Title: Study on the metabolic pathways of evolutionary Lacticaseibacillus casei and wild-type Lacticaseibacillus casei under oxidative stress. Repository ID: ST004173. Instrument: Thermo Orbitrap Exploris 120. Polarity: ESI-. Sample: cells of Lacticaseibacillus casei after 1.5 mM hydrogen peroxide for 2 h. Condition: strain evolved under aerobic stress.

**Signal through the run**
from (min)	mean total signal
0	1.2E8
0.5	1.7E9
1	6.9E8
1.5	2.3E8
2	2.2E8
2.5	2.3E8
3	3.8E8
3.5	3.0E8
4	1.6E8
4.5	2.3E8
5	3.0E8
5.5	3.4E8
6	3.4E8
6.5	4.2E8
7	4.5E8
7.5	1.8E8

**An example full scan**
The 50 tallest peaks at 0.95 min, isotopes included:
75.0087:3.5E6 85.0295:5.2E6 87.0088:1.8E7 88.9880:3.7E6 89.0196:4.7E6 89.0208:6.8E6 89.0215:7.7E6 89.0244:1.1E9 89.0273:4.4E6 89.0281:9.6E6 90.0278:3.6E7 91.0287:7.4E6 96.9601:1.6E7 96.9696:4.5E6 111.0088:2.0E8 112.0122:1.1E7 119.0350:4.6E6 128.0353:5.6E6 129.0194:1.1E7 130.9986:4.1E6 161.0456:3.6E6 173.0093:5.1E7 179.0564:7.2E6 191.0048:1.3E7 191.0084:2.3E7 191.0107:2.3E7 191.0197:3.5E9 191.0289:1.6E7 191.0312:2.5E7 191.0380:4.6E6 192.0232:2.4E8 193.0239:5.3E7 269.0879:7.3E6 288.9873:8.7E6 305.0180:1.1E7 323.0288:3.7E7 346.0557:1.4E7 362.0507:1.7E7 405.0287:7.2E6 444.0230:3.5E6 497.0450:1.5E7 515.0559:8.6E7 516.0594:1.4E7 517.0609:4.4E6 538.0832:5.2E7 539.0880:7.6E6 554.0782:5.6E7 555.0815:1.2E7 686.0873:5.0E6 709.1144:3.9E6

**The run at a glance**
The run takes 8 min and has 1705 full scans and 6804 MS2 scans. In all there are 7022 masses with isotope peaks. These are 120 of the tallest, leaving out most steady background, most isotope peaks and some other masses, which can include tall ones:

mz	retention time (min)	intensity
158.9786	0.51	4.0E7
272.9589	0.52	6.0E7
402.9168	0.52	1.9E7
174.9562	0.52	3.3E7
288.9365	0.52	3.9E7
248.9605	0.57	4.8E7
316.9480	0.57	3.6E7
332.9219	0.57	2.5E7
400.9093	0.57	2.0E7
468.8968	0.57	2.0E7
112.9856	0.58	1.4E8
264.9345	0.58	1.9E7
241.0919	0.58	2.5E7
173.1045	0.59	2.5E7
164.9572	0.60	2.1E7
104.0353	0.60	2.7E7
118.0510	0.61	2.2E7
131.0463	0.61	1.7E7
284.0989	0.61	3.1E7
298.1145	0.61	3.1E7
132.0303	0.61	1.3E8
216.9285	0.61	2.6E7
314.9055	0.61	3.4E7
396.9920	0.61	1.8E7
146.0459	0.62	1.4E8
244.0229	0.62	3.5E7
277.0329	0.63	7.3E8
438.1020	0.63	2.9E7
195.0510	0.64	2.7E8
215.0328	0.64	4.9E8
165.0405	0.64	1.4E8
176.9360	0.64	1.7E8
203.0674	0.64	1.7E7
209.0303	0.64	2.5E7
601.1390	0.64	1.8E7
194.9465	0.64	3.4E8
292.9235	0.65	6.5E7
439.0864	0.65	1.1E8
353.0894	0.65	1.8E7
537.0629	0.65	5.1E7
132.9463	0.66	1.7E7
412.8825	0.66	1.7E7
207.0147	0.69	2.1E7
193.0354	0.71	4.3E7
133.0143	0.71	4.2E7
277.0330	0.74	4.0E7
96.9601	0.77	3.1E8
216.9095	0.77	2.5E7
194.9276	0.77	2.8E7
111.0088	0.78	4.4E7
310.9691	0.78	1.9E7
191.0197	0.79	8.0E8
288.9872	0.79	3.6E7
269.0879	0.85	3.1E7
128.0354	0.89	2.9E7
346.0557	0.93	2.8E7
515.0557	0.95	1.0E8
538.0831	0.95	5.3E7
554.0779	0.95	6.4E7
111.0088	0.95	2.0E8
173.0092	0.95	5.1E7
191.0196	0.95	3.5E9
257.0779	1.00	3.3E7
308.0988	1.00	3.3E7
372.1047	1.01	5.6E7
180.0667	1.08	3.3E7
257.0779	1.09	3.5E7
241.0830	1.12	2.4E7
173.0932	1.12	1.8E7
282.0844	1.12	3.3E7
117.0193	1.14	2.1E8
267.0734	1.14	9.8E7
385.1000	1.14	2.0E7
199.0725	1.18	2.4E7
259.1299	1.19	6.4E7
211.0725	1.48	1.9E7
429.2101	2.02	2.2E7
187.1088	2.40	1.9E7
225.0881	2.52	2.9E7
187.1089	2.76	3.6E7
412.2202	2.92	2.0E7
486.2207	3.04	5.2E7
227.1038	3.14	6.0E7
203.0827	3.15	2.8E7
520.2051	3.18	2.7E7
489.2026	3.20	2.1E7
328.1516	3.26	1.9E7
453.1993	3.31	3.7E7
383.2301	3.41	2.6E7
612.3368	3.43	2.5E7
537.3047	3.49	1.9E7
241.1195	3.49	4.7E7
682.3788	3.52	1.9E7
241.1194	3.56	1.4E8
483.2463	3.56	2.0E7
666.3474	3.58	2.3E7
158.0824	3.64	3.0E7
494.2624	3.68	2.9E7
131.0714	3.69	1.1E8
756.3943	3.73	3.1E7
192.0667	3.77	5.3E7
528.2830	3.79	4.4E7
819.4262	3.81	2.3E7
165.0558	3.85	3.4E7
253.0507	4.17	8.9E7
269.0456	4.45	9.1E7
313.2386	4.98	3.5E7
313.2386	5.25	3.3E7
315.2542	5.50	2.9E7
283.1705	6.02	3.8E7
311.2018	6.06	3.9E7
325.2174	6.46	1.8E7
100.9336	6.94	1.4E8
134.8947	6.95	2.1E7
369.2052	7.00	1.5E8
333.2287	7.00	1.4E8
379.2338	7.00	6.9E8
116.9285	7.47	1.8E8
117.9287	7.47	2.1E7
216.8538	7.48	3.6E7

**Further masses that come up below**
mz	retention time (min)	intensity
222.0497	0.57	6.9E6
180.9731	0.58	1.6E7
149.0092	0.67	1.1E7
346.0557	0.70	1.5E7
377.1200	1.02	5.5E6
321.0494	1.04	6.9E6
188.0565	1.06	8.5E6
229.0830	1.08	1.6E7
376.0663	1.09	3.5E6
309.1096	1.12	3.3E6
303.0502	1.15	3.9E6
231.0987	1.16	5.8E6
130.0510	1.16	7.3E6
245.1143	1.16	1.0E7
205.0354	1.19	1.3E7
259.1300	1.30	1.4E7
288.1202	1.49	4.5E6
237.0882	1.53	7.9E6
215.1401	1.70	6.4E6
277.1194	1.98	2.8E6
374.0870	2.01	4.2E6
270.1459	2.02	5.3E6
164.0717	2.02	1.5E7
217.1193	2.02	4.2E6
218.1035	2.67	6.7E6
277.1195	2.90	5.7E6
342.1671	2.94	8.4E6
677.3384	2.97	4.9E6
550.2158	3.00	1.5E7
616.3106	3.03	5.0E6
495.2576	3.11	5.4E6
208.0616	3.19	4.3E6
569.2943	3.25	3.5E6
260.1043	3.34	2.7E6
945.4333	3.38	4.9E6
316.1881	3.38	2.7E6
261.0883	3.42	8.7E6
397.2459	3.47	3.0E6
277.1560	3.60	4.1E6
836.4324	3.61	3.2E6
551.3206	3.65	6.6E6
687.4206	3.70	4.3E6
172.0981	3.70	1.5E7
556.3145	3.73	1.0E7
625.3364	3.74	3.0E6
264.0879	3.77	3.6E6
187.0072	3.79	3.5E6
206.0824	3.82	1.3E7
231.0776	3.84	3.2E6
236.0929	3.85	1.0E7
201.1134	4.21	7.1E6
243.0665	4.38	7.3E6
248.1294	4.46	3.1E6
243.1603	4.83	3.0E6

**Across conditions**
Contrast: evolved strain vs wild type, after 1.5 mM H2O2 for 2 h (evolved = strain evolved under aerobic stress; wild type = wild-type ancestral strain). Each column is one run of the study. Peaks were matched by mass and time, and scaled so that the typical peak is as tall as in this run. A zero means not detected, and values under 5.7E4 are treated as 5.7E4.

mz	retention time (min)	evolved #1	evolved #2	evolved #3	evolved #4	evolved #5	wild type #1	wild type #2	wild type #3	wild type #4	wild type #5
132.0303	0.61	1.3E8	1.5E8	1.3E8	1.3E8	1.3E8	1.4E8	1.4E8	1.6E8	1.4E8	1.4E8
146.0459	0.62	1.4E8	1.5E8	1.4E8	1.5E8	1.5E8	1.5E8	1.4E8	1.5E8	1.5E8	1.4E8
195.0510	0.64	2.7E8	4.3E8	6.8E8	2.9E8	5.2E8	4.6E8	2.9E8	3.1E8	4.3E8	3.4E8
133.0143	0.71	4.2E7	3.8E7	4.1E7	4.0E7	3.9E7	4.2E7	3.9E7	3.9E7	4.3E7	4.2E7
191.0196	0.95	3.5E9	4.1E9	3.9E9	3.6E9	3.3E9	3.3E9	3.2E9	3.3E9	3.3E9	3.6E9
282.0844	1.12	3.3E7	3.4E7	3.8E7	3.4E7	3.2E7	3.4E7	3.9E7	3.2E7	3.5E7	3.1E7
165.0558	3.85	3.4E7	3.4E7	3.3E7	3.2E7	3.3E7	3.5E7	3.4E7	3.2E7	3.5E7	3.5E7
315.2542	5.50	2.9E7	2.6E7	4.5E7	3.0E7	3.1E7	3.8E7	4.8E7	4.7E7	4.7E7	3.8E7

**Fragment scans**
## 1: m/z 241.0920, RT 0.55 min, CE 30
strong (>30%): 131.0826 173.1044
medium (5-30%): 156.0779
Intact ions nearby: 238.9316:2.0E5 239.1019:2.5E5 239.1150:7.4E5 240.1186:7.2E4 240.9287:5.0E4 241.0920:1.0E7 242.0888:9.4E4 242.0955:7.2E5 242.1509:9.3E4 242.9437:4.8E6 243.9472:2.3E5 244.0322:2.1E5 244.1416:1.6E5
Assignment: [M-H+HCOONa]- of C6H14N4O2, probably Arginine, NC(N)=NCCCC(N)C(=O)O. Likely class: Carboxylic acids and derivatives. This ion alone may not settle the call.
Assigned peaks:
131.0826 C5H11N2O2-
156.0779 C6H10N3O2-
173.1044 C6H13N4O2-

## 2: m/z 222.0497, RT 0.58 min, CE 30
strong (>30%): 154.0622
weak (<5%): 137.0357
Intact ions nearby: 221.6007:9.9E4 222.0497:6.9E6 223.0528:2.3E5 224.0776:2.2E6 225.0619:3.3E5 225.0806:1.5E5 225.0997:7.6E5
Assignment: [M-H+HCOONa]- of C6H9N3O2, probably histidine, NC(Cc1c[nH]cn1)C(=O)O. Likely class: Carboxylic acids and derivatives. This ion alone may not settle the call.
Assigned peaks:
154.0622 C6H8N3O2-

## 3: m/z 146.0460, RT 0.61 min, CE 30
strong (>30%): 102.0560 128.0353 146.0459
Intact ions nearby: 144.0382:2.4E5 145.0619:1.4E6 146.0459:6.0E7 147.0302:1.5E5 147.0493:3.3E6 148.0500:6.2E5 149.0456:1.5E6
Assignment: C5H9NO4, seen as [M-H]-; assigned to glutamic acid, NC(CCC(=O)O)C(=O)O.
Ranked candidates for C5H9NO4 [M-H]-:
96% glutamic acid, NC(CCC(=O)O)C(=O)O
4% not listed
Assigned peaks:
102.0560 C4H8NO2-
128.0353 C5H6NO3-
146.0459 C5H8NO4- (precursor)

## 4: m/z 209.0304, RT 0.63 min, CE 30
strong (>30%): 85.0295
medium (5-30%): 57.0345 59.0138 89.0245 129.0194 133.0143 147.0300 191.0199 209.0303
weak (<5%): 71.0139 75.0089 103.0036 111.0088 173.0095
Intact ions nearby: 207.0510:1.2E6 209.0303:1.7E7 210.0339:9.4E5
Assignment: [M-H]- of Mucic acid (C6H10O8); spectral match. O=C(O)C(O)C(O)C(O)C(O)C(=O)O. (Organic oxygen compounds > Organooxygen compounds).
Assigned peaks:
57.0345 C3H5O-
59.0138 C2H3O2- acetate or sugar cross-ring ion
71.0139 C3H3O2-
75.0089 C2H3O3-
85.0295 C4H5O2-
89.0245 C3H5O3-
103.0036 C3H3O4-
129.0194 C5H5O4-
133.0143 C4H5O5- (piece *C(O)C(O)C(O)C(=O)O)
147.0300 C5H7O5-
191.0199 C6H7O7-
209.0303 C6H9O8- (precursor)

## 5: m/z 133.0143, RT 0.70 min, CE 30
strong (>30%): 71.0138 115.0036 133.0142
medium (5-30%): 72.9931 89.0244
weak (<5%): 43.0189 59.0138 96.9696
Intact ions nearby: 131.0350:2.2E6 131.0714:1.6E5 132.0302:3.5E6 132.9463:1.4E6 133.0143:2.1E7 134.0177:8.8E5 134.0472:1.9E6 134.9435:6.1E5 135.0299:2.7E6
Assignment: Level 2: Malic acid | C4H6O5 | [M-H]- | O=C(O)CC(O)C(=O)O.
Assigned peaks:
43.0189 C2H3O-
59.0138 C2H3O2- acetate or sugar cross-ring ion
71.0138 C3H3O2-
72.9931 C2HO3-
89.0244 C3H5O3-
115.0036 C4H3O4-
133.0142 C4H5O5- (precursor)

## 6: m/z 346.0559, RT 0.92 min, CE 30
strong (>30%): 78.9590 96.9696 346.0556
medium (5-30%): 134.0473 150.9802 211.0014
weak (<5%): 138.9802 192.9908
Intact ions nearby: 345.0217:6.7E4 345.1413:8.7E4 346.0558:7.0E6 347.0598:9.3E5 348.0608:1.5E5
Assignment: Putatively adenosine 5'-monophosphate (C10H14N5O7P, [M-H]-): O(CC1OC(n2cnc3c(N)ncnc32)C(O)C1O)P(=O)(O)O The spectrum does not separate it from 3'-AMP (Nc1ncnc2c1ncn2C1OC(CO)C(OP(=O)(O)O)C1O). (Purine nucleotides).
Assigned peaks:
78.9590 O3P-
96.9696 H2O4P-
134.0473 C5H4N5-
138.9802 C2H4O5P-
150.9802 C3H4O5P-
192.9908 C5H6O6P-
211.0014 C5H8O7P-
346.0556 C10H13N5O7P- (precursor)

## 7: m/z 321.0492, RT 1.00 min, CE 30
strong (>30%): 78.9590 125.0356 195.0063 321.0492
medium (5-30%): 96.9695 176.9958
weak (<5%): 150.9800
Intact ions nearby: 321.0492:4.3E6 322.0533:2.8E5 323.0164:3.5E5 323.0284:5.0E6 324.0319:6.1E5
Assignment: Neutral formula C10H15N2O8P ([M-H]-); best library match Thymidine 5'-monophosphate, SMILES Cc1cn(C2CC(O)C(COP(=O)(O)O)O2)c(=O)[nH]c1=O. Belongs to Nucleosides, nucleotides, and analogues > Pyrimidine nucleotides.
Assigned peaks:
78.9590 O3P- metaphosphate
96.9695 H2O4P- dihydrogen phosphate
125.0356 C5H5N2O2- (piece *n1cc(C)c(=O)[nH]c1=O)
150.9800 C3H4O5P-
176.9958 C5H6O5P-
195.0063 C5H8O6P- (piece *C1CC(O)C(COP(=O)(O)O)O1)
321.0492 C10H14N2O8P- (precursor)

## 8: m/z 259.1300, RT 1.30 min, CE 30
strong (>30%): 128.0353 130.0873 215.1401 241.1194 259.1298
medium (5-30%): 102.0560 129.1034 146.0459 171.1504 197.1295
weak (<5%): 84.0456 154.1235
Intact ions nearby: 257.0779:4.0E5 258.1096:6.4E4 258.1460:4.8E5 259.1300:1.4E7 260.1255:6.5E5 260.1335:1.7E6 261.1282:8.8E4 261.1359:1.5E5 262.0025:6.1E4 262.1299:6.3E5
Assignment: Tentatively Leu-Glu, CC(C)CC(N)C(=O)NC(CCC(=O)O)C(=O)O or a related isomer (C11H20N2O5, [M-H]-). Likely class: Carboxylic acids and derivatives.
Ranked candidates for C11H20N2O5 [M-H]-:
10% Leu-Glu, CC(C)CC(N)C(=O)NC(CCC(=O)O)C(=O)O
7% Isoleucylglutamate, CCC(C)C(N)C(=O)NC(CCC(=O)O)C(=O)O
83% not listed
Assigned peaks:
102.0560 C4H8NO2-
128.0353 C5H6NO3-
129.1034 C6H13N2O-
130.0873 C6H12NO2-
146.0459 C5H8NO4-
171.1504 C9H19N2O-
197.1295 C10H17N2O2-
215.1401 C10H19N2O3-
241.1194 C11H17N2O4-
259.1298 C11H19N2O5- (precursor)

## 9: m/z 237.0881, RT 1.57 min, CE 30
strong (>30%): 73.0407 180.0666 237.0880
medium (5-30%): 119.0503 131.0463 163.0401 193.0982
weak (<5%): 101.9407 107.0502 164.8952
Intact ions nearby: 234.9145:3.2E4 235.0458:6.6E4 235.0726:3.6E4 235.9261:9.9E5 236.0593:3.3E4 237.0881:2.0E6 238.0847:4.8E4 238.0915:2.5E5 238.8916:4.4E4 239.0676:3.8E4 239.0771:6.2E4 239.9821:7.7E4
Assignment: Neutral formula C11H14N2O4 ([M-H]-); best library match Gly-Tyr, SMILES NCC(O)=NC(Cc1ccc(O)cc1)C(=O)O. Compound class: Carboxylic acids and derivatives.
Assigned peaks:
73.0407 C2H5N2O-
107.0502 C7H7O- (piece *Cc1ccc(O)cc1)
119.0503 C8H7O-
131.0463 C4H7N2O3- (piece *C(N=C(O)CN)C(=O)O)
163.0401 C9H7O3- (piece *C(Cc1ccc(O)cc1)C(=O)O)
180.0666 C9H10NO3-
193.0982 C10H13N2O2-
237.0880 C11H13N2O4- (precursor)

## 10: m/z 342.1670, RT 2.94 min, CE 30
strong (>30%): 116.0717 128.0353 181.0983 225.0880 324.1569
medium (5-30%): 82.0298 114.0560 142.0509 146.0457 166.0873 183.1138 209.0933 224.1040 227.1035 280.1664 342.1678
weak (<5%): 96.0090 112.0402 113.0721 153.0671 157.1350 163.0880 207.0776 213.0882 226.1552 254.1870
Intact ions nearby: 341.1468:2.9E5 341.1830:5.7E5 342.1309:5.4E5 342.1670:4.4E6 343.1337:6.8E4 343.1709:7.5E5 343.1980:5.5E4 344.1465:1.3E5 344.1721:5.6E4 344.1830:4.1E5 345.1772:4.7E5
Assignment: [M-H]- of C15H25N3O6; probably Pro-Glu-Val, CC(C)C(NC(=O)C(CCC(=O)O)NC(=O)C1CCCN1)C(=O)O or a near isomer. Likely class: Carboxylic acids and derivatives.
Assigned peaks:
82.0298 C4H4NO-
114.0560 C5H8NO2-
116.0717 C5H10NO2-
128.0353 C5H6NO3-
142.0509 C6H8NO3-
146.0457 C5H8NO4-
166.0873 C9H12NO2-
181.0983 C9H13N2O2-
183.1138 C9H15N2O2-
209.0933 C10H13N2O3-
224.1040 C10H14N3O3-
225.0880 C10H13N2O4-
227.1035 C10H15N2O4-
254.1870 C13H24N3O2-
280.1664 C14H22N3O3-
324.1569 C15H22N3O5-
342.1678 C15H24N3O6- (precursor)

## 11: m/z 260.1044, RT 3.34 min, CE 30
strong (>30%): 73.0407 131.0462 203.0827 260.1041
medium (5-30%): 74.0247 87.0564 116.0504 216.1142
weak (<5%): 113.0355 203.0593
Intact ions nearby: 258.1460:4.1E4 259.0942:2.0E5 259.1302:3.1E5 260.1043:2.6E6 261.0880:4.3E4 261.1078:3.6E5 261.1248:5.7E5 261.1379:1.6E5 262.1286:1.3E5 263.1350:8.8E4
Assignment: [M-H]- of C13H15N3O3; probably Glycyl-tryptophan, NCC(=O)NC(Cc1c[nH]c2ccccc12)C(=O)O or a near isomer. Likely class: Carboxylic acids and derivatives.
Assigned peaks:
73.0407 C2H5N2O-
74.0247 C2H4NO2-
87.0564 C3H7N2O-
113.0355 C4H5N2O2-
116.0504 C8H6N-
131.0462 C4H7N2O3-
203.0827 C11H11N2O2-
216.1142 C12H14N3O-
260.1041 C13H14N3O3- (precursor)

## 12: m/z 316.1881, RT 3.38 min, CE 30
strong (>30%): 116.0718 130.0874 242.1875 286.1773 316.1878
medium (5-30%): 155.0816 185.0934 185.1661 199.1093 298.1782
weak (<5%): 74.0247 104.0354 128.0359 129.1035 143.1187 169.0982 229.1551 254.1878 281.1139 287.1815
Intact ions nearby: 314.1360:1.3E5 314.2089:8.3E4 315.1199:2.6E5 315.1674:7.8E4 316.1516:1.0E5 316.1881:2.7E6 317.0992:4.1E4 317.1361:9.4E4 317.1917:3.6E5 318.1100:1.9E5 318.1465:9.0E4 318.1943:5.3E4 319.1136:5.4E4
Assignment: Tentatively Ser-Val-Leu, CC(C)CC(NC(=O)C(NC(=O)C(N)CO)C(C)C)C(=O)O or a related isomer (C14H27N3O5, [M-H]-). Likely class: Carboxylic acids and derivatives.
Assigned peaks:
74.0247 C2H4NO2-
116.0718 C5H10NO2-
130.0874 C6H12NO2-
169.0982 C8H13N2O2-
185.0934 C8H13N2O3-
185.1661 C10H21N2O-
199.1093 C9H15N2O3-
229.1551 C11H21N2O3-
242.1875 C12H24N3O2-
254.1878 C13H24N3O2-
286.1773 C13H24N3O4-
298.1782 C14H24N3O4-
316.1878 C14H26N3O5- (precursor)

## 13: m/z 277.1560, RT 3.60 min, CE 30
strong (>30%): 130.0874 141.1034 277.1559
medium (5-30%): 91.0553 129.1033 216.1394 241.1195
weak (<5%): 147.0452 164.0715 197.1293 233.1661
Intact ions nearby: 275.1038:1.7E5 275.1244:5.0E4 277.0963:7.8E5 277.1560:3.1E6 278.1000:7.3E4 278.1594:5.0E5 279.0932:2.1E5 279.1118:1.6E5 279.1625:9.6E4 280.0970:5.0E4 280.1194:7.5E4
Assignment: Tentatively H-Phe-Leu-OH, CC(C)CC(NC(=O)C(N)Cc1ccccc1)C(=O)O or a related isomer (C15H22N2O3, [M-H]-). Likely class: Carboxylic acids and derivatives.
Ranked candidates for C15H22N2O3 [M-H]-:
18% H-Phe-Leu-OH, CC(C)CC(NC(=O)C(N)Cc1ccccc1)C(=O)O
12% Phenylalanylisoleucine, CCC(C)C(NC(=O)C(N)Cc1ccccc1)C(=O)O
70% not listed
Assigned peaks:
91.0553 C7H7-
129.1033 C6H13N2O-
130.0874 C6H12NO2-
141.1034 C7H13N2O-
147.0452 C9H7O2-
164.0715 C9H10NO2-
216.1394 C14H18NO-
277.1559 C15H21N2O3- (precursor)

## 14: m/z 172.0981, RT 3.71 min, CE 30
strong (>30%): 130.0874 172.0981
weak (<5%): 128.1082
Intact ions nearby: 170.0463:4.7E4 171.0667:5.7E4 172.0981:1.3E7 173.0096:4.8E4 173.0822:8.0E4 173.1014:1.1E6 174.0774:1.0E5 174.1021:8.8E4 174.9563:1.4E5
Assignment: Tentatively N-acetyl-l-leucine, CC(=O)NC(CC(C)C)C(=O)O or a related isomer (C8H15NO3, [M-H]-).
Assigned peaks:
130.0874 C6H12NO2-
172.0981 C8H14NO3- (precursor)

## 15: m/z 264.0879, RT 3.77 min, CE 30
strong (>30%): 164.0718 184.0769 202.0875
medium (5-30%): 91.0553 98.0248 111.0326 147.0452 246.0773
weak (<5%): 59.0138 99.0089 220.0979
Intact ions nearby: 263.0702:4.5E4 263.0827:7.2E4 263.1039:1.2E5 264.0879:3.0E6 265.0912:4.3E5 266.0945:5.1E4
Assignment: [M-H]- of C13H15NO5; best candidate, uncertain: N-succinyl-phenylalanine, O=C(O)CCC(=O)NC(Cc1ccccc1)C(=O)O.
Ranked candidates for C13H15NO5 [M-H]-:
69% N-succinyl-phenylalanine, O=C(O)CCC(=O)NC(Cc1ccccc1)C(=O)O
31% not listed
Assigned peaks:
91.0553 C7H7-
98.0248 C4H4NO2-
111.0326 C5H5NO2-•
147.0452 C9H7O2-
164.0718 C9H10NO2-
184.0769 C12H10NO-
202.0875 C12H12NO2-
246.0773 C13H12NO4-

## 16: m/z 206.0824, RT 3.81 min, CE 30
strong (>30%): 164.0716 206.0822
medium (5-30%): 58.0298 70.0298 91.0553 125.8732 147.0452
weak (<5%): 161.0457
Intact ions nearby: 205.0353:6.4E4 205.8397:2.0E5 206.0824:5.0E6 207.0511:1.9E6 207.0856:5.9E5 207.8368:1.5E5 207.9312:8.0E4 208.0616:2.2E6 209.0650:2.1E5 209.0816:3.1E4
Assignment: Neutral formula C11H13NO3 ([M-H]-); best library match N-acetylphenylalanine, SMILES CC(=O)NC(Cc1ccccc1)C(=O)O.
Assigned peaks:
58.0298 C2H4NO-
70.0298 C3H4NO-
91.0553 C7H7- (piece *Cc1ccccc1)
147.0452 C9H7O2- (piece *C(Cc1ccccc1)C(=O)O)
164.0716 C9H10NO2-
206.0822 C11H12NO3- (precursor)

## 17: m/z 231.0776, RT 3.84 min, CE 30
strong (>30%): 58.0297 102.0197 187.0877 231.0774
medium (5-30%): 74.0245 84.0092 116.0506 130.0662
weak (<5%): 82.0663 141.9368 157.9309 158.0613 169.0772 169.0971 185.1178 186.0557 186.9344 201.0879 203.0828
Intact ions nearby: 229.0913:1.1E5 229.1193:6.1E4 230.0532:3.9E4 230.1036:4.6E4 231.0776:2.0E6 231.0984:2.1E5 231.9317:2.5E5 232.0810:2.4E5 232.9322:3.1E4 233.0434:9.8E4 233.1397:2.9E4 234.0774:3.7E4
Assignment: [M-H]- of C12H12N2O3; best candidate, uncertain: O=CNC(Cc1c[nH]c2ccccc12)C(=O)O. Likely class: Carboxylic acids and derivatives.
Ranked candidates for C12H12N2O3 [M-H]-:
63% O=CNC(Cc1c[nH]c2ccccc12)C(=O)O
37% not listed
Assigned peaks:
58.0297 C2H4NO-
74.0245 C2H4NO2-
84.0092 C3H2NO2-
102.0197 C3H4NO3-
116.0506 C8H6N-
130.0662 C9H8N-
169.0772 C11H9N2-
186.0557 C11H8NO2-
187.0877 C11H11N2O-
231.0774 C12H11N2O3- (precursor)

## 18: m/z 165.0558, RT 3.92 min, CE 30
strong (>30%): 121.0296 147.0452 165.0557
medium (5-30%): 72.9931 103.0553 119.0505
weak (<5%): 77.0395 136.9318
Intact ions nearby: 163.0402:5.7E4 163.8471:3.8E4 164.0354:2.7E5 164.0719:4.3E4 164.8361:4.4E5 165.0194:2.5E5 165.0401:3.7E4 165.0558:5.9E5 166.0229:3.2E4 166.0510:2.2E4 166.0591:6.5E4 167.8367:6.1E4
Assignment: Neutral formula C9H10O3 ([M-H]-); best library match 3-phenyllactic acid, SMILES OC(Cc1ccccc1)C(=O)O. Ambiguous: Tropic acid (O=C(O)C(CO)c1ccccc1) fits too. Class: Phenylpropanoids and polyketides / Phenylpropanoic acids.
Assigned peaks:
72.9931 C2HO3-
103.0553 C8H7-
119.0505 C8H7O-
147.0452 C9H7O2-
165.0557 C9H9O3- (precursor)

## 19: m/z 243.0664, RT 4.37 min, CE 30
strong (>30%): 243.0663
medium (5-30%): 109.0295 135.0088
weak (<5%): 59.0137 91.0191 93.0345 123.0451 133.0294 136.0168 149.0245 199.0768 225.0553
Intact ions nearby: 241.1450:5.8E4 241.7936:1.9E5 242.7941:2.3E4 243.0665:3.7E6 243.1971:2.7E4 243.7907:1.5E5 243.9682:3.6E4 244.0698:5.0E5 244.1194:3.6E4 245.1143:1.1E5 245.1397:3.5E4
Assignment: [M-H]- of C14H12O4; best candidate, uncertain: O=C(Cc1ccc(O)cc1)c1ccc(O)cc1O. Likely class: Stilbenes.
Ranked candidates for C14H12O4 [M-H]-:
66% O=C(Cc1ccc(O)cc1)c1ccc(O)cc1O
4% 1-(2,5-dihydroxyphenyl)-2-(4-hydroxyphenyl)ethanone, O=C(Cc1ccc(O)cc1)c1cc(O)ccc1O
4% 1-(2,6-dihydroxyphenyl)-2-(4-hydroxyphenyl)ethanone, O=C(Cc1ccc(O)cc1)c1c(O)cccc1O
26% not listed
Assigned peaks:
59.0137 C2H3O2-
93.0345 C6H5O-
109.0295 C6H5O2-
123.0451 C7H7O2-
133.0294 C8H5O2-
136.0168 C7H4O3-•
149.0245 C8H5O3-
199.0768 C13H11O2-
225.0553 C14H9O3-
243.0663 C14H11O4- (precursor)

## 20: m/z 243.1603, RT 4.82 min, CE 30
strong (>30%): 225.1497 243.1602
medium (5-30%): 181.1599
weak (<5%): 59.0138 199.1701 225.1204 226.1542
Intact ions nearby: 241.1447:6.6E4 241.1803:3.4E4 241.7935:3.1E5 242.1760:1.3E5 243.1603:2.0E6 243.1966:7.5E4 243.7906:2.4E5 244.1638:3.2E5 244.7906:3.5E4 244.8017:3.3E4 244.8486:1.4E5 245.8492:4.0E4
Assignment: [M-H]- of C13H24O4; probably Brassylic acid, O=C(O)CCCCCCCCCCCC(=O)O or a near isomer. Likely class: Fatty Acyls.
Assigned peaks:
59.0138 C2H3O2-
181.1599 C12H21O-
225.1497 C13H21O3-
243.1602 C13H23O4- (precursor)

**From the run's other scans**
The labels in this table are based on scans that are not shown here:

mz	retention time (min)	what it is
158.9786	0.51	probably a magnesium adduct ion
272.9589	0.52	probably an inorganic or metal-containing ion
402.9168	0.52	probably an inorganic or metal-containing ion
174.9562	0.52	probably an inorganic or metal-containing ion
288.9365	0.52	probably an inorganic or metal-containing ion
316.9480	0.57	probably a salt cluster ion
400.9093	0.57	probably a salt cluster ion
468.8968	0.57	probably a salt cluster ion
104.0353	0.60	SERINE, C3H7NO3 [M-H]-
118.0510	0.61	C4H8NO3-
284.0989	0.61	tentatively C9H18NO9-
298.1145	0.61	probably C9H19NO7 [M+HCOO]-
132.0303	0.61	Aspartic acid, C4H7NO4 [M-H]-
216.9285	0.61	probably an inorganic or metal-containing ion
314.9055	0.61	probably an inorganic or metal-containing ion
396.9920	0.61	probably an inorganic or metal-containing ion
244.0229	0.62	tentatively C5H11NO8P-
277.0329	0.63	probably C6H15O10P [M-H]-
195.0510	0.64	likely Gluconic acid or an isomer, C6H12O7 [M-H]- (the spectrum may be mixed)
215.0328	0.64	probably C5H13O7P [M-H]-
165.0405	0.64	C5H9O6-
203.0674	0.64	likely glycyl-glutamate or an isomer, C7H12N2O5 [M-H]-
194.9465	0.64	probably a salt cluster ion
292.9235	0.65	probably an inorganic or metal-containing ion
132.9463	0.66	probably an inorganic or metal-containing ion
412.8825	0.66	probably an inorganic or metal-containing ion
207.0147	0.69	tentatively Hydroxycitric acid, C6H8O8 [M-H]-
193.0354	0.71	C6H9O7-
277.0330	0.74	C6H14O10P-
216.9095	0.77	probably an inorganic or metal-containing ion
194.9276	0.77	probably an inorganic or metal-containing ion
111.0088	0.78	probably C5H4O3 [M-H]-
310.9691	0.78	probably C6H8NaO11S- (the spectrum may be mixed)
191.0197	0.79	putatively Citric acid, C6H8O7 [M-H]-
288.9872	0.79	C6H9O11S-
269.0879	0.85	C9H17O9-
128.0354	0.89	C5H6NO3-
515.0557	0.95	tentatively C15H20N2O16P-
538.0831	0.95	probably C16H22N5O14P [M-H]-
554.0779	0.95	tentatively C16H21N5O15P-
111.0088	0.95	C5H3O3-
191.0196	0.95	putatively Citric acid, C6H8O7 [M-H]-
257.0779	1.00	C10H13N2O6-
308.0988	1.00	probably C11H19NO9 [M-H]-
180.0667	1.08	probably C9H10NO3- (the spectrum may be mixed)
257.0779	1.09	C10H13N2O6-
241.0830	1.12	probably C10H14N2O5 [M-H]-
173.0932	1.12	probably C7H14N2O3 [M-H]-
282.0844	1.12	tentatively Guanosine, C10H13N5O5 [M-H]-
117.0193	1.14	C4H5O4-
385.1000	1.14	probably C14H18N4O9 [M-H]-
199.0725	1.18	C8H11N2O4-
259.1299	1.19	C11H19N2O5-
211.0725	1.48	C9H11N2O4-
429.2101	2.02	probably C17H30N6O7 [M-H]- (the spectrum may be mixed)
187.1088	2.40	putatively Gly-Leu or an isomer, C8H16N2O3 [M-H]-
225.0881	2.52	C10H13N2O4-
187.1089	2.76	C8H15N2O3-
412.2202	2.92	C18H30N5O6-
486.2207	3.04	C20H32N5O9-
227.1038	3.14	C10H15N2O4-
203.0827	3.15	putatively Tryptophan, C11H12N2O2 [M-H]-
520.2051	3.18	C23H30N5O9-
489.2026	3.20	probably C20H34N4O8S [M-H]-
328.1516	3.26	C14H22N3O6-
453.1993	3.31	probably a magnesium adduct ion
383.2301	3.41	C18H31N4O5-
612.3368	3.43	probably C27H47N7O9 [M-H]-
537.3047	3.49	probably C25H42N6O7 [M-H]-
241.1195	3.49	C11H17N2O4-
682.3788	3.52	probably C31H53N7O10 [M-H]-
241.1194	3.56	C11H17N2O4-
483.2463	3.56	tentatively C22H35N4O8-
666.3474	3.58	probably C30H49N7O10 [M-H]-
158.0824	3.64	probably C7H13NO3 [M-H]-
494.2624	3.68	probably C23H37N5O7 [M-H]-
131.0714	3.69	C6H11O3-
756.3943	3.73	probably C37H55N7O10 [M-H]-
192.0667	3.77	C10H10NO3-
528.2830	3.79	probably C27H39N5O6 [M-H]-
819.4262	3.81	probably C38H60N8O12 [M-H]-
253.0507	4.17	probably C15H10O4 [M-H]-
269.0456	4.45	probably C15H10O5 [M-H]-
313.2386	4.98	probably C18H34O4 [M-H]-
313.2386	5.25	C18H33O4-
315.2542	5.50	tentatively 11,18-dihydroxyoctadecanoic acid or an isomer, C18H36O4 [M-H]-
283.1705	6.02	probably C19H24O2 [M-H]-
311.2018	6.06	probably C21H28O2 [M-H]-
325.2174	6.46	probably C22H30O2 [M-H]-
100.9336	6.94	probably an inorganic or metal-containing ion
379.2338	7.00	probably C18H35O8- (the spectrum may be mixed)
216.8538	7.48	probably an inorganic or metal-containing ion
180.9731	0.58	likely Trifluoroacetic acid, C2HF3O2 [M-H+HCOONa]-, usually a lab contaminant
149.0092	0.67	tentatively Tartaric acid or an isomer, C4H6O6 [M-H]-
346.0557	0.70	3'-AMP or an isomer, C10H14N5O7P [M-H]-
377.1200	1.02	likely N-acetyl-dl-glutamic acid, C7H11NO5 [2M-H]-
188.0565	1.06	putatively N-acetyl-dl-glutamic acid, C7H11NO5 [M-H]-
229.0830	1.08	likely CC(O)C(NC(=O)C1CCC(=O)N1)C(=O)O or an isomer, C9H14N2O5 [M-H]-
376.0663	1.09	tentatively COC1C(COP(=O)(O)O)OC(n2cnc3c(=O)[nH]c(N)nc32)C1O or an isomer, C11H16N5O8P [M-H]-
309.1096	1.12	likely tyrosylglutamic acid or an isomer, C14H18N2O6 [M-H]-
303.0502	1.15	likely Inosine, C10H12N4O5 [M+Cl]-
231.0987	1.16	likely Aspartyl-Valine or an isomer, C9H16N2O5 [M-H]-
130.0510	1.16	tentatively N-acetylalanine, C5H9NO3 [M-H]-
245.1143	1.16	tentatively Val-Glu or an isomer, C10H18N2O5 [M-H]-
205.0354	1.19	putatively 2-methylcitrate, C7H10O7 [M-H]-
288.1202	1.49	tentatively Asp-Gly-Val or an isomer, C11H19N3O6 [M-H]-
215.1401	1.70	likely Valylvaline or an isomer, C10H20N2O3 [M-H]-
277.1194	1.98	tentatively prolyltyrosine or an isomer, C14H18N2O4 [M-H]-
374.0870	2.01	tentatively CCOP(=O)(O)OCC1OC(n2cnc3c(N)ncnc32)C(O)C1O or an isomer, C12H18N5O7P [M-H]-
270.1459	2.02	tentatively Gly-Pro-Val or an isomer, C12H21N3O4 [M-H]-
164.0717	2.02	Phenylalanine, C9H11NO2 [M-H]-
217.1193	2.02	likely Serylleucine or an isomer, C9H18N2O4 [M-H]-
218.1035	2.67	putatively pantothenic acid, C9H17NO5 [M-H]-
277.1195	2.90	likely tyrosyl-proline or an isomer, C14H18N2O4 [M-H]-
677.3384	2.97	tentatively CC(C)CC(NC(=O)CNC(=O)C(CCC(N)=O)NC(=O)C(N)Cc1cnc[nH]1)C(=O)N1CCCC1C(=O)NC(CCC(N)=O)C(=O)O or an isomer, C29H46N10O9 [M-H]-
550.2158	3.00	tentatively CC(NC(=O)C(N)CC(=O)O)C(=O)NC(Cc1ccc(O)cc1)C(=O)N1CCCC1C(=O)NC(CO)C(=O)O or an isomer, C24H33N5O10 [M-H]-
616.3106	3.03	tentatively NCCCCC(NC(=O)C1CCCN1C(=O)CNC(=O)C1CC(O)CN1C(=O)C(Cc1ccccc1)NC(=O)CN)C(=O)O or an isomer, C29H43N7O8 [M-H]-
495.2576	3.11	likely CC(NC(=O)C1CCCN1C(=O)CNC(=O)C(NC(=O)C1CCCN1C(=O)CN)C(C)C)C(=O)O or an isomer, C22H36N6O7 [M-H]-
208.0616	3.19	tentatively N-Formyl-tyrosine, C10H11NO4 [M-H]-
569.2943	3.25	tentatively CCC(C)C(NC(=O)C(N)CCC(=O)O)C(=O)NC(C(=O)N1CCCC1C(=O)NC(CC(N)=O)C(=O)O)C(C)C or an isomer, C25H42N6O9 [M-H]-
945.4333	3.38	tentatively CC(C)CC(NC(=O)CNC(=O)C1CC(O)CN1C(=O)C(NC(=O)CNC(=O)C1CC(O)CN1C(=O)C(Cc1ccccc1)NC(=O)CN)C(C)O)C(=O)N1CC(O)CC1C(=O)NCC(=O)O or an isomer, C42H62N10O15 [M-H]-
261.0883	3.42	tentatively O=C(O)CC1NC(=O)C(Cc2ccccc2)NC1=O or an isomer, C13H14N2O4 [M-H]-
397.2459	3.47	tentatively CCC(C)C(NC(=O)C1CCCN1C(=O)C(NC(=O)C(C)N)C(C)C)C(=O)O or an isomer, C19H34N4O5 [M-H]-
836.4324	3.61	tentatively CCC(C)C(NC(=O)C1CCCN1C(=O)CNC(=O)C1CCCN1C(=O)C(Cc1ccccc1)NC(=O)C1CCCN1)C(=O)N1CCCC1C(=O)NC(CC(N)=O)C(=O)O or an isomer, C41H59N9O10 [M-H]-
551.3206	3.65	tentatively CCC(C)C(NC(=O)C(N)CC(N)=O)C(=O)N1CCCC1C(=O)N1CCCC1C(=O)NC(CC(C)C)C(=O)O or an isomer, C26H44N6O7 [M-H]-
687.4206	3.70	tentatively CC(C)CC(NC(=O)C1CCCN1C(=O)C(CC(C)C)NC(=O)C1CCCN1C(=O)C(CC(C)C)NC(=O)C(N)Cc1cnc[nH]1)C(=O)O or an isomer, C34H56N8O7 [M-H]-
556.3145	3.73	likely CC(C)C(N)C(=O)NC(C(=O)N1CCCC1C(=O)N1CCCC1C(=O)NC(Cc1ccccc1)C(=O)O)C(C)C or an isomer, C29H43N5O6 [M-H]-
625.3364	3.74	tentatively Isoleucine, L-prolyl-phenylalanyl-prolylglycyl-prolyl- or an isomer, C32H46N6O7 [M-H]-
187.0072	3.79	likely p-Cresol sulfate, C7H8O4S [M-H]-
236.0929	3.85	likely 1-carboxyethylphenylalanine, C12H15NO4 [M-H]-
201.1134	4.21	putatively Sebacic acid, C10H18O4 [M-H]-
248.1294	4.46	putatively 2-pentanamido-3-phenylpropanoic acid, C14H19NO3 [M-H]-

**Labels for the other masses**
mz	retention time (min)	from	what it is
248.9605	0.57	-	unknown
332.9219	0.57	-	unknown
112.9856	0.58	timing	probably [M-H]- of the molecule that gives 180.9731 (likely Trifluoroacetic acid), usually a lab contaminant
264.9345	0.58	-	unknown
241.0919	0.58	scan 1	likely Arginine, C6H14N4O2 [M-H+HCOONa]-
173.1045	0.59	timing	probably [M-H]- of the molecule that gives 241.0919 (likely Arginine)
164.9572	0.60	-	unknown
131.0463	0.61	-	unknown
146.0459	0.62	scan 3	glutamic acid, C5H9NO4 [M-H]-
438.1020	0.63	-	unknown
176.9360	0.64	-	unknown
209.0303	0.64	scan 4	putatively Mucic acid, C6H10O8 [M-H]-
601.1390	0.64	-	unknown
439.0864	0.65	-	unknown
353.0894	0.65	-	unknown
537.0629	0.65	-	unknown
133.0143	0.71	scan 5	putatively Malic acid, C4H6O5 [M-H]-
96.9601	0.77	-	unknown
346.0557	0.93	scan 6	putatively adenosine 5'-monophosphate or an isomer, C10H14N5O7P [M-H]-
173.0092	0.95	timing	probably [M-H-H2O]- of the molecule that gives 191.0196 (putatively Citric acid)
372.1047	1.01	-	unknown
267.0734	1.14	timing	probably [M-H]- of the molecule that gives 303.0502 (likely Inosine)
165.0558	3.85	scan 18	putatively 3-phenyllactic acid or an isomer, C9H10O3 [M-H]-
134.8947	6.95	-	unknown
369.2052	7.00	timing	probably [M+Cl]- of the molecule that gives 379.2338 (C17H34O6)
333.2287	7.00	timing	probably [M-H]- of the molecule that gives 379.2338 (C17H34O6)
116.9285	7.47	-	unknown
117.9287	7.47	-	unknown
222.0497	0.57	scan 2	likely histidine, C6H9N3O2 [M-H+HCOONa]-
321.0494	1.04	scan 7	putatively Thymidine 5'-monophosphate, C10H15N2O8P [M-H]-
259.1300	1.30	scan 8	tentatively Leu-Glu or an isomer, C11H20N2O5 [M-H]-
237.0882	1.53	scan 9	putatively Gly-Tyr, C11H14N2O4 [M-H]-
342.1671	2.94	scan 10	likely Pro-Glu-Val or an isomer, C15H25N3O6 [M-H]-
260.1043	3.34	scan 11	likely Glycyl-tryptophan or an isomer, C13H15N3O3 [M-H]-
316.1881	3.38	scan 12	tentatively Ser-Val-Leu or an isomer, C14H27N3O5 [M-H]-
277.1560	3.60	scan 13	tentatively H-Phe-Leu-OH or an isomer, C15H22N2O3 [M-H]-
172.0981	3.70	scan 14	tentatively N-acetyl-l-leucine or an isomer, C8H15NO3 [M-H]-
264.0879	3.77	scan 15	tentatively N-succinyl-phenylalanine, C13H15NO5 [M-H]-
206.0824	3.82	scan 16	putatively N-acetylphenylalanine, C11H13NO3 [M-H]-
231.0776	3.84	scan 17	tentatively O=CNC(Cc1c[nH]c2ccccc12)C(=O)O, C12H12N2O3 [M-H]-
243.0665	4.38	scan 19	tentatively O=C(Cc1ccc(O)cc1)c1ccc(O)cc1O, C14H12O4 [M-H]-
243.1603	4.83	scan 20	likely Brassylic acid or an isomer, C13H24O4 [M-H]-, usually a lab contaminant

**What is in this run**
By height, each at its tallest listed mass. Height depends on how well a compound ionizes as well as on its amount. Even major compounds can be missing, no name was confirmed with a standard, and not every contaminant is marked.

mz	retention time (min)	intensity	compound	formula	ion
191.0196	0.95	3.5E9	putatively Citric acid	C6H8O7	[M-H]-
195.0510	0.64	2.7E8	likely Gluconic acid or an isomer (the spectrum may be mixed)	C6H12O7	[M-H]-
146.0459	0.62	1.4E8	glutamic acid	C5H9NO4	[M-H]-
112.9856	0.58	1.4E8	likely Trifluoroacetic acid, usually a lab contaminant	C2HF3O2	probably [M-H]-
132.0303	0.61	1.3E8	Aspartic acid	C4H7NO4	[M-H]-
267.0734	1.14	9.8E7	likely Inosine	C10H12N4O5	probably [M-H]-
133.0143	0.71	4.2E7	putatively Malic acid	C4H6O5	[M-H]-
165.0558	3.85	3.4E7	putatively 3-phenyllactic acid or an isomer	C9H10O3	[M-H]-
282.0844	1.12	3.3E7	tentatively Guanosine	C10H13N5O5	[M-H]-
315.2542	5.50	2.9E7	tentatively 11,18-dihydroxyoctadecanoic acid or an isomer	C18H36O4	[M-H]-
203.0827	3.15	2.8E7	putatively Tryptophan	C11H12N2O2	[M-H]-
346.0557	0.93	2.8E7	putatively adenosine 5'-monophosphate or an isomer	C10H14N5O7P	[M-H]-
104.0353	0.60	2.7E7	SERINE	C3H7NO3	[M-H]-
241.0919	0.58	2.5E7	likely Arginine	C6H14N4O2	[M-H+HCOONa]-
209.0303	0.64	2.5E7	putatively Mucic acid	C6H10O8	[M-H]-
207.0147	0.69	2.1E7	tentatively Hydroxycitric acid	C6H8O8	[M-H]-
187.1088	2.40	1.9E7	putatively Gly-Leu or an isomer	C8H16N2O3	[M-H]-
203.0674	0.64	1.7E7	likely glycyl-glutamate or an isomer	C7H12N2O5	[M-H]-
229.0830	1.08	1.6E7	likely CC(O)C(NC(=O)C1CCC(=O)N1)C(=O)O or an isomer	C9H14N2O5	[M-H]-
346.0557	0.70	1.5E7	3'-AMP or an isomer	C10H14N5O7P	[M-H]-
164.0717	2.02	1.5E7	Phenylalanine	C9H11NO2	[M-H]-
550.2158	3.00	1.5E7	tentatively CC(NC(=O)C(N)CC(=O)O)C(=O)NC(Cc1ccc(O)cc1)C(=O)N1CCCC1C(=O)NC(CO)C(=O)O or an isomer	C24H33N5O10	[M-H]-
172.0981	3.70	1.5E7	tentatively N-acetyl-l-leucine or an isomer	C8H15NO3	[M-H]-
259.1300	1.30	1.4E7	tentatively Leu-Glu or an isomer	C11H20N2O5	[M-H]-
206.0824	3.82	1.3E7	putatively N-acetylphenylalanine	C11H13NO3	[M-H]-
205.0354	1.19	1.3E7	putatively 2-methylcitrate	C7H10O7	[M-H]-
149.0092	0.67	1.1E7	tentatively Tartaric acid or an isomer	C4H6O6	[M-H]-
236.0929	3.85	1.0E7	likely 1-carboxyethylphenylalanine	C12H15NO4	[M-H]-
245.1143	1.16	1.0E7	tentatively Val-Glu or an isomer	C10H18N2O5	[M-H]-
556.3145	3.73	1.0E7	likely CC(C)C(N)C(=O)NC(C(=O)N1CCCC1C(=O)N1CCCC1C(=O)NC(Cc1ccccc1)C(=O)O)C(C)C or an isomer	C29H43N5O6	[M-H]-
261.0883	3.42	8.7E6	tentatively O=C(O)CC1NC(=O)C(Cc2ccccc2)NC1=O or an isomer	C13H14N2O4	[M-H]-
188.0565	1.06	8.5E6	putatively N-acetyl-dl-glutamic acid	C7H11NO5	[M-H]-
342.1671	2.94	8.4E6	likely Pro-Glu-Val or an isomer	C15H25N3O6	[M-H]-
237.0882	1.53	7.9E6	putatively Gly-Tyr	C11H14N2O4	[M-H]-
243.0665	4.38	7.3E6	tentatively O=C(Cc1ccc(O)cc1)c1ccc(O)cc1O	C14H12O4	[M-H]-
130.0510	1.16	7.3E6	tentatively N-acetylalanine	C5H9NO3	[M-H]-
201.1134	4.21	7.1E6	putatively Sebacic acid	C10H18O4	[M-H]-
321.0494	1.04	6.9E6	putatively Thymidine 5'-monophosphate	C10H15N2O8P	[M-H]-
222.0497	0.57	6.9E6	likely histidine	C6H9N3O2	[M-H+HCOONa]-
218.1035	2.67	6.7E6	putatively pantothenic acid	C9H17NO5	[M-H]-
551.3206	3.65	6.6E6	tentatively CCC(C)C(NC(=O)C(N)CC(N)=O)C(=O)N1CCCC1C(=O)N1CCCC1C(=O)NC(CC(C)C)C(=O)O or an isomer	C26H44N6O7	[M-H]-
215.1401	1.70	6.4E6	likely Valylvaline or an isomer	C10H20N2O3	[M-H]-
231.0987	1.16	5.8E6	likely Aspartyl-Valine or an isomer	C9H16N2O5	[M-H]-
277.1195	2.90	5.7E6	likely tyrosyl-proline or an isomer	C14H18N2O4	[M-H]-
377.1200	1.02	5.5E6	likely N-acetyl-dl-glutamic acid	C7H11NO5	[2M-H]-
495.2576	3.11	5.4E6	likely CC(NC(=O)C1CCCN1C(=O)CNC(=O)C(NC(=O)C1CCCN1C(=O)CN)C(C)C)C(=O)O or an isomer	C22H36N6O7	[M-H]-
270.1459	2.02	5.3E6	tentatively Gly-Pro-Val or an isomer	C12H21N3O4	[M-H]-
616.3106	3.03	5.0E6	tentatively NCCCCC(NC(=O)C1CCCN1C(=O)CNC(=O)C1CC(O)CN1C(=O)C(Cc1ccccc1)NC(=O)CN)C(=O)O or an isomer	C29H43N7O8	[M-H]-
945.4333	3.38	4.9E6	tentatively CC(C)CC(NC(=O)CNC(=O)C1CC(O)CN1C(=O)C(NC(=O)CNC(=O)C1CC(O)CN1C(=O)C(Cc1ccccc1)NC(=O)CN)C(C)O)C(=O)N1CC(O)CC1C(=O)NCC(=O)O or an isomer	C42H62N10O15	[M-H]-
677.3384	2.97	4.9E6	tentatively CC(C)CC(NC(=O)CNC(=O)C(CCC(N)=O)NC(=O)C(N)Cc1cnc[nH]1)C(=O)N1CCCC1C(=O)NC(CCC(N)=O)C(=O)O or an isomer	C29H46N10O9	[M-H]-
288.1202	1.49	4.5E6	tentatively Asp-Gly-Val or an isomer	C11H19N3O6	[M-H]-
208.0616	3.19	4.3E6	tentatively N-Formyl-tyrosine	C10H11NO4	[M-H]-
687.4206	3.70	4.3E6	tentatively CC(C)CC(NC(=O)C1CCCN1C(=O)C(CC(C)C)NC(=O)C1CCCN1C(=O)C(CC(C)C)NC(=O)C(N)Cc1cnc[nH]1)C(=O)O or an isomer	C34H56N8O7	[M-H]-
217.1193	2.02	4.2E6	likely Serylleucine or an isomer	C9H18N2O4	[M-H]-
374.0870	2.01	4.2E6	tentatively CCOP(=O)(O)OCC1OC(n2cnc3c(N)ncnc32)C(O)C1O or an isomer	C12H18N5O7P	[M-H]-
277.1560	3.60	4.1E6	tentatively H-Phe-Leu-OH or an isomer	C15H22N2O3	[M-H]-
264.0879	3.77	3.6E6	tentatively N-succinyl-phenylalanine	C13H15NO5	[M-H]-
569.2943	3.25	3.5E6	tentatively CCC(C)C(NC(=O)C(N)CCC(=O)O)C(=O)NC(C(=O)N1CCCC1C(=O)NC(CC(N)=O)C(=O)O)C(C)C or an isomer	C25H42N6O9	[M-H]-
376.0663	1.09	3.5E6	tentatively COC1C(COP(=O)(O)O)OC(n2cnc3c(=O)[nH]c(N)nc32)C1O or an isomer	C11H16N5O8P	[M-H]-
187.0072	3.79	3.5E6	likely p-Cresol sulfate	C7H8O4S	[M-H]-
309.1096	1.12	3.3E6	likely tyrosylglutamic acid or an isomer	C14H18N2O6	[M-H]-
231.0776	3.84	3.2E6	tentatively O=CNC(Cc1c[nH]c2ccccc12)C(=O)O	C12H12N2O3	[M-H]-
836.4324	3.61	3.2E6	tentatively CCC(C)C(NC(=O)C1CCCN1C(=O)CNC(=O)C1CCCN1C(=O)C(Cc1ccccc1)NC(=O)C1CCCN1)C(=O)N1CCCC1C(=O)NC(CC(N)=O)C(=O)O or an isomer	C41H59N9O10	[M-H]-
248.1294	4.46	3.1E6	putatively 2-pentanamido-3-phenylpropanoic acid	C14H19NO3	[M-H]-
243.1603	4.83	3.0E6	likely Brassylic acid or an isomer, usually a lab contaminant	C13H24O4	[M-H]-
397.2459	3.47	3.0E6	tentatively CCC(C)C(NC(=O)C1CCCN1C(=O)C(NC(=O)C(C)N)C(C)C)C(=O)O or an isomer	C19H34N4O5	[M-H]-
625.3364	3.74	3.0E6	tentatively Isoleucine, L-prolyl-phenylalanyl-prolylglycyl-prolyl- or an isomer	C32H46N6O7	[M-H]-
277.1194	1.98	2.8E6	tentatively prolyltyrosine or an isomer	C14H18N2O4	[M-H]-
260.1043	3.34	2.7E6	likely Glycyl-tryptophan or an isomer	C13H15N3O3	[M-H]-
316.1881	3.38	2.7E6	tentatively Ser-Val-Leu or an isomer	C14H27N3O5	[M-H]-

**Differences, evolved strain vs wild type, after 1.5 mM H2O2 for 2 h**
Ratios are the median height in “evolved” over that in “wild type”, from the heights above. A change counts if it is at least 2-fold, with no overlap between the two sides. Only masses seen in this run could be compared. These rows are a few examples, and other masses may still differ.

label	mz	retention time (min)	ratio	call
likely Gluconic acid or an isomer, C6H12O7 [M-H]- (the spectrum may be mixed)	195.0510	0.64	1.3	not clearly different
putatively Citric acid, C6H8O7 [M-H]-	191.0196	0.95	1.1	not clearly different
glutamic acid, C5H9NO4 [M-H]-	146.0459	0.62	1	not clearly different
tentatively Guanosine, C10H13N5O5 [M-H]-	282.0844	1.12	1	not clearly different
putatively Malic acid, C4H6O5 [M-H]-	133.0143	0.71	0.95	not clearly different
putatively 3-phenyllactic acid or an isomer, C9H10O3 [M-H]-	165.0558	3.85	0.94	not clearly different
Aspartic acid, C4H7NO4 [M-H]-	132.0303	0.61	0.93	not clearly different
tentatively 11,18-dihydroxyoctadecanoic acid or an isomer, C18H36O4 [M-H]-	315.2542	5.50	0.64	not clearly different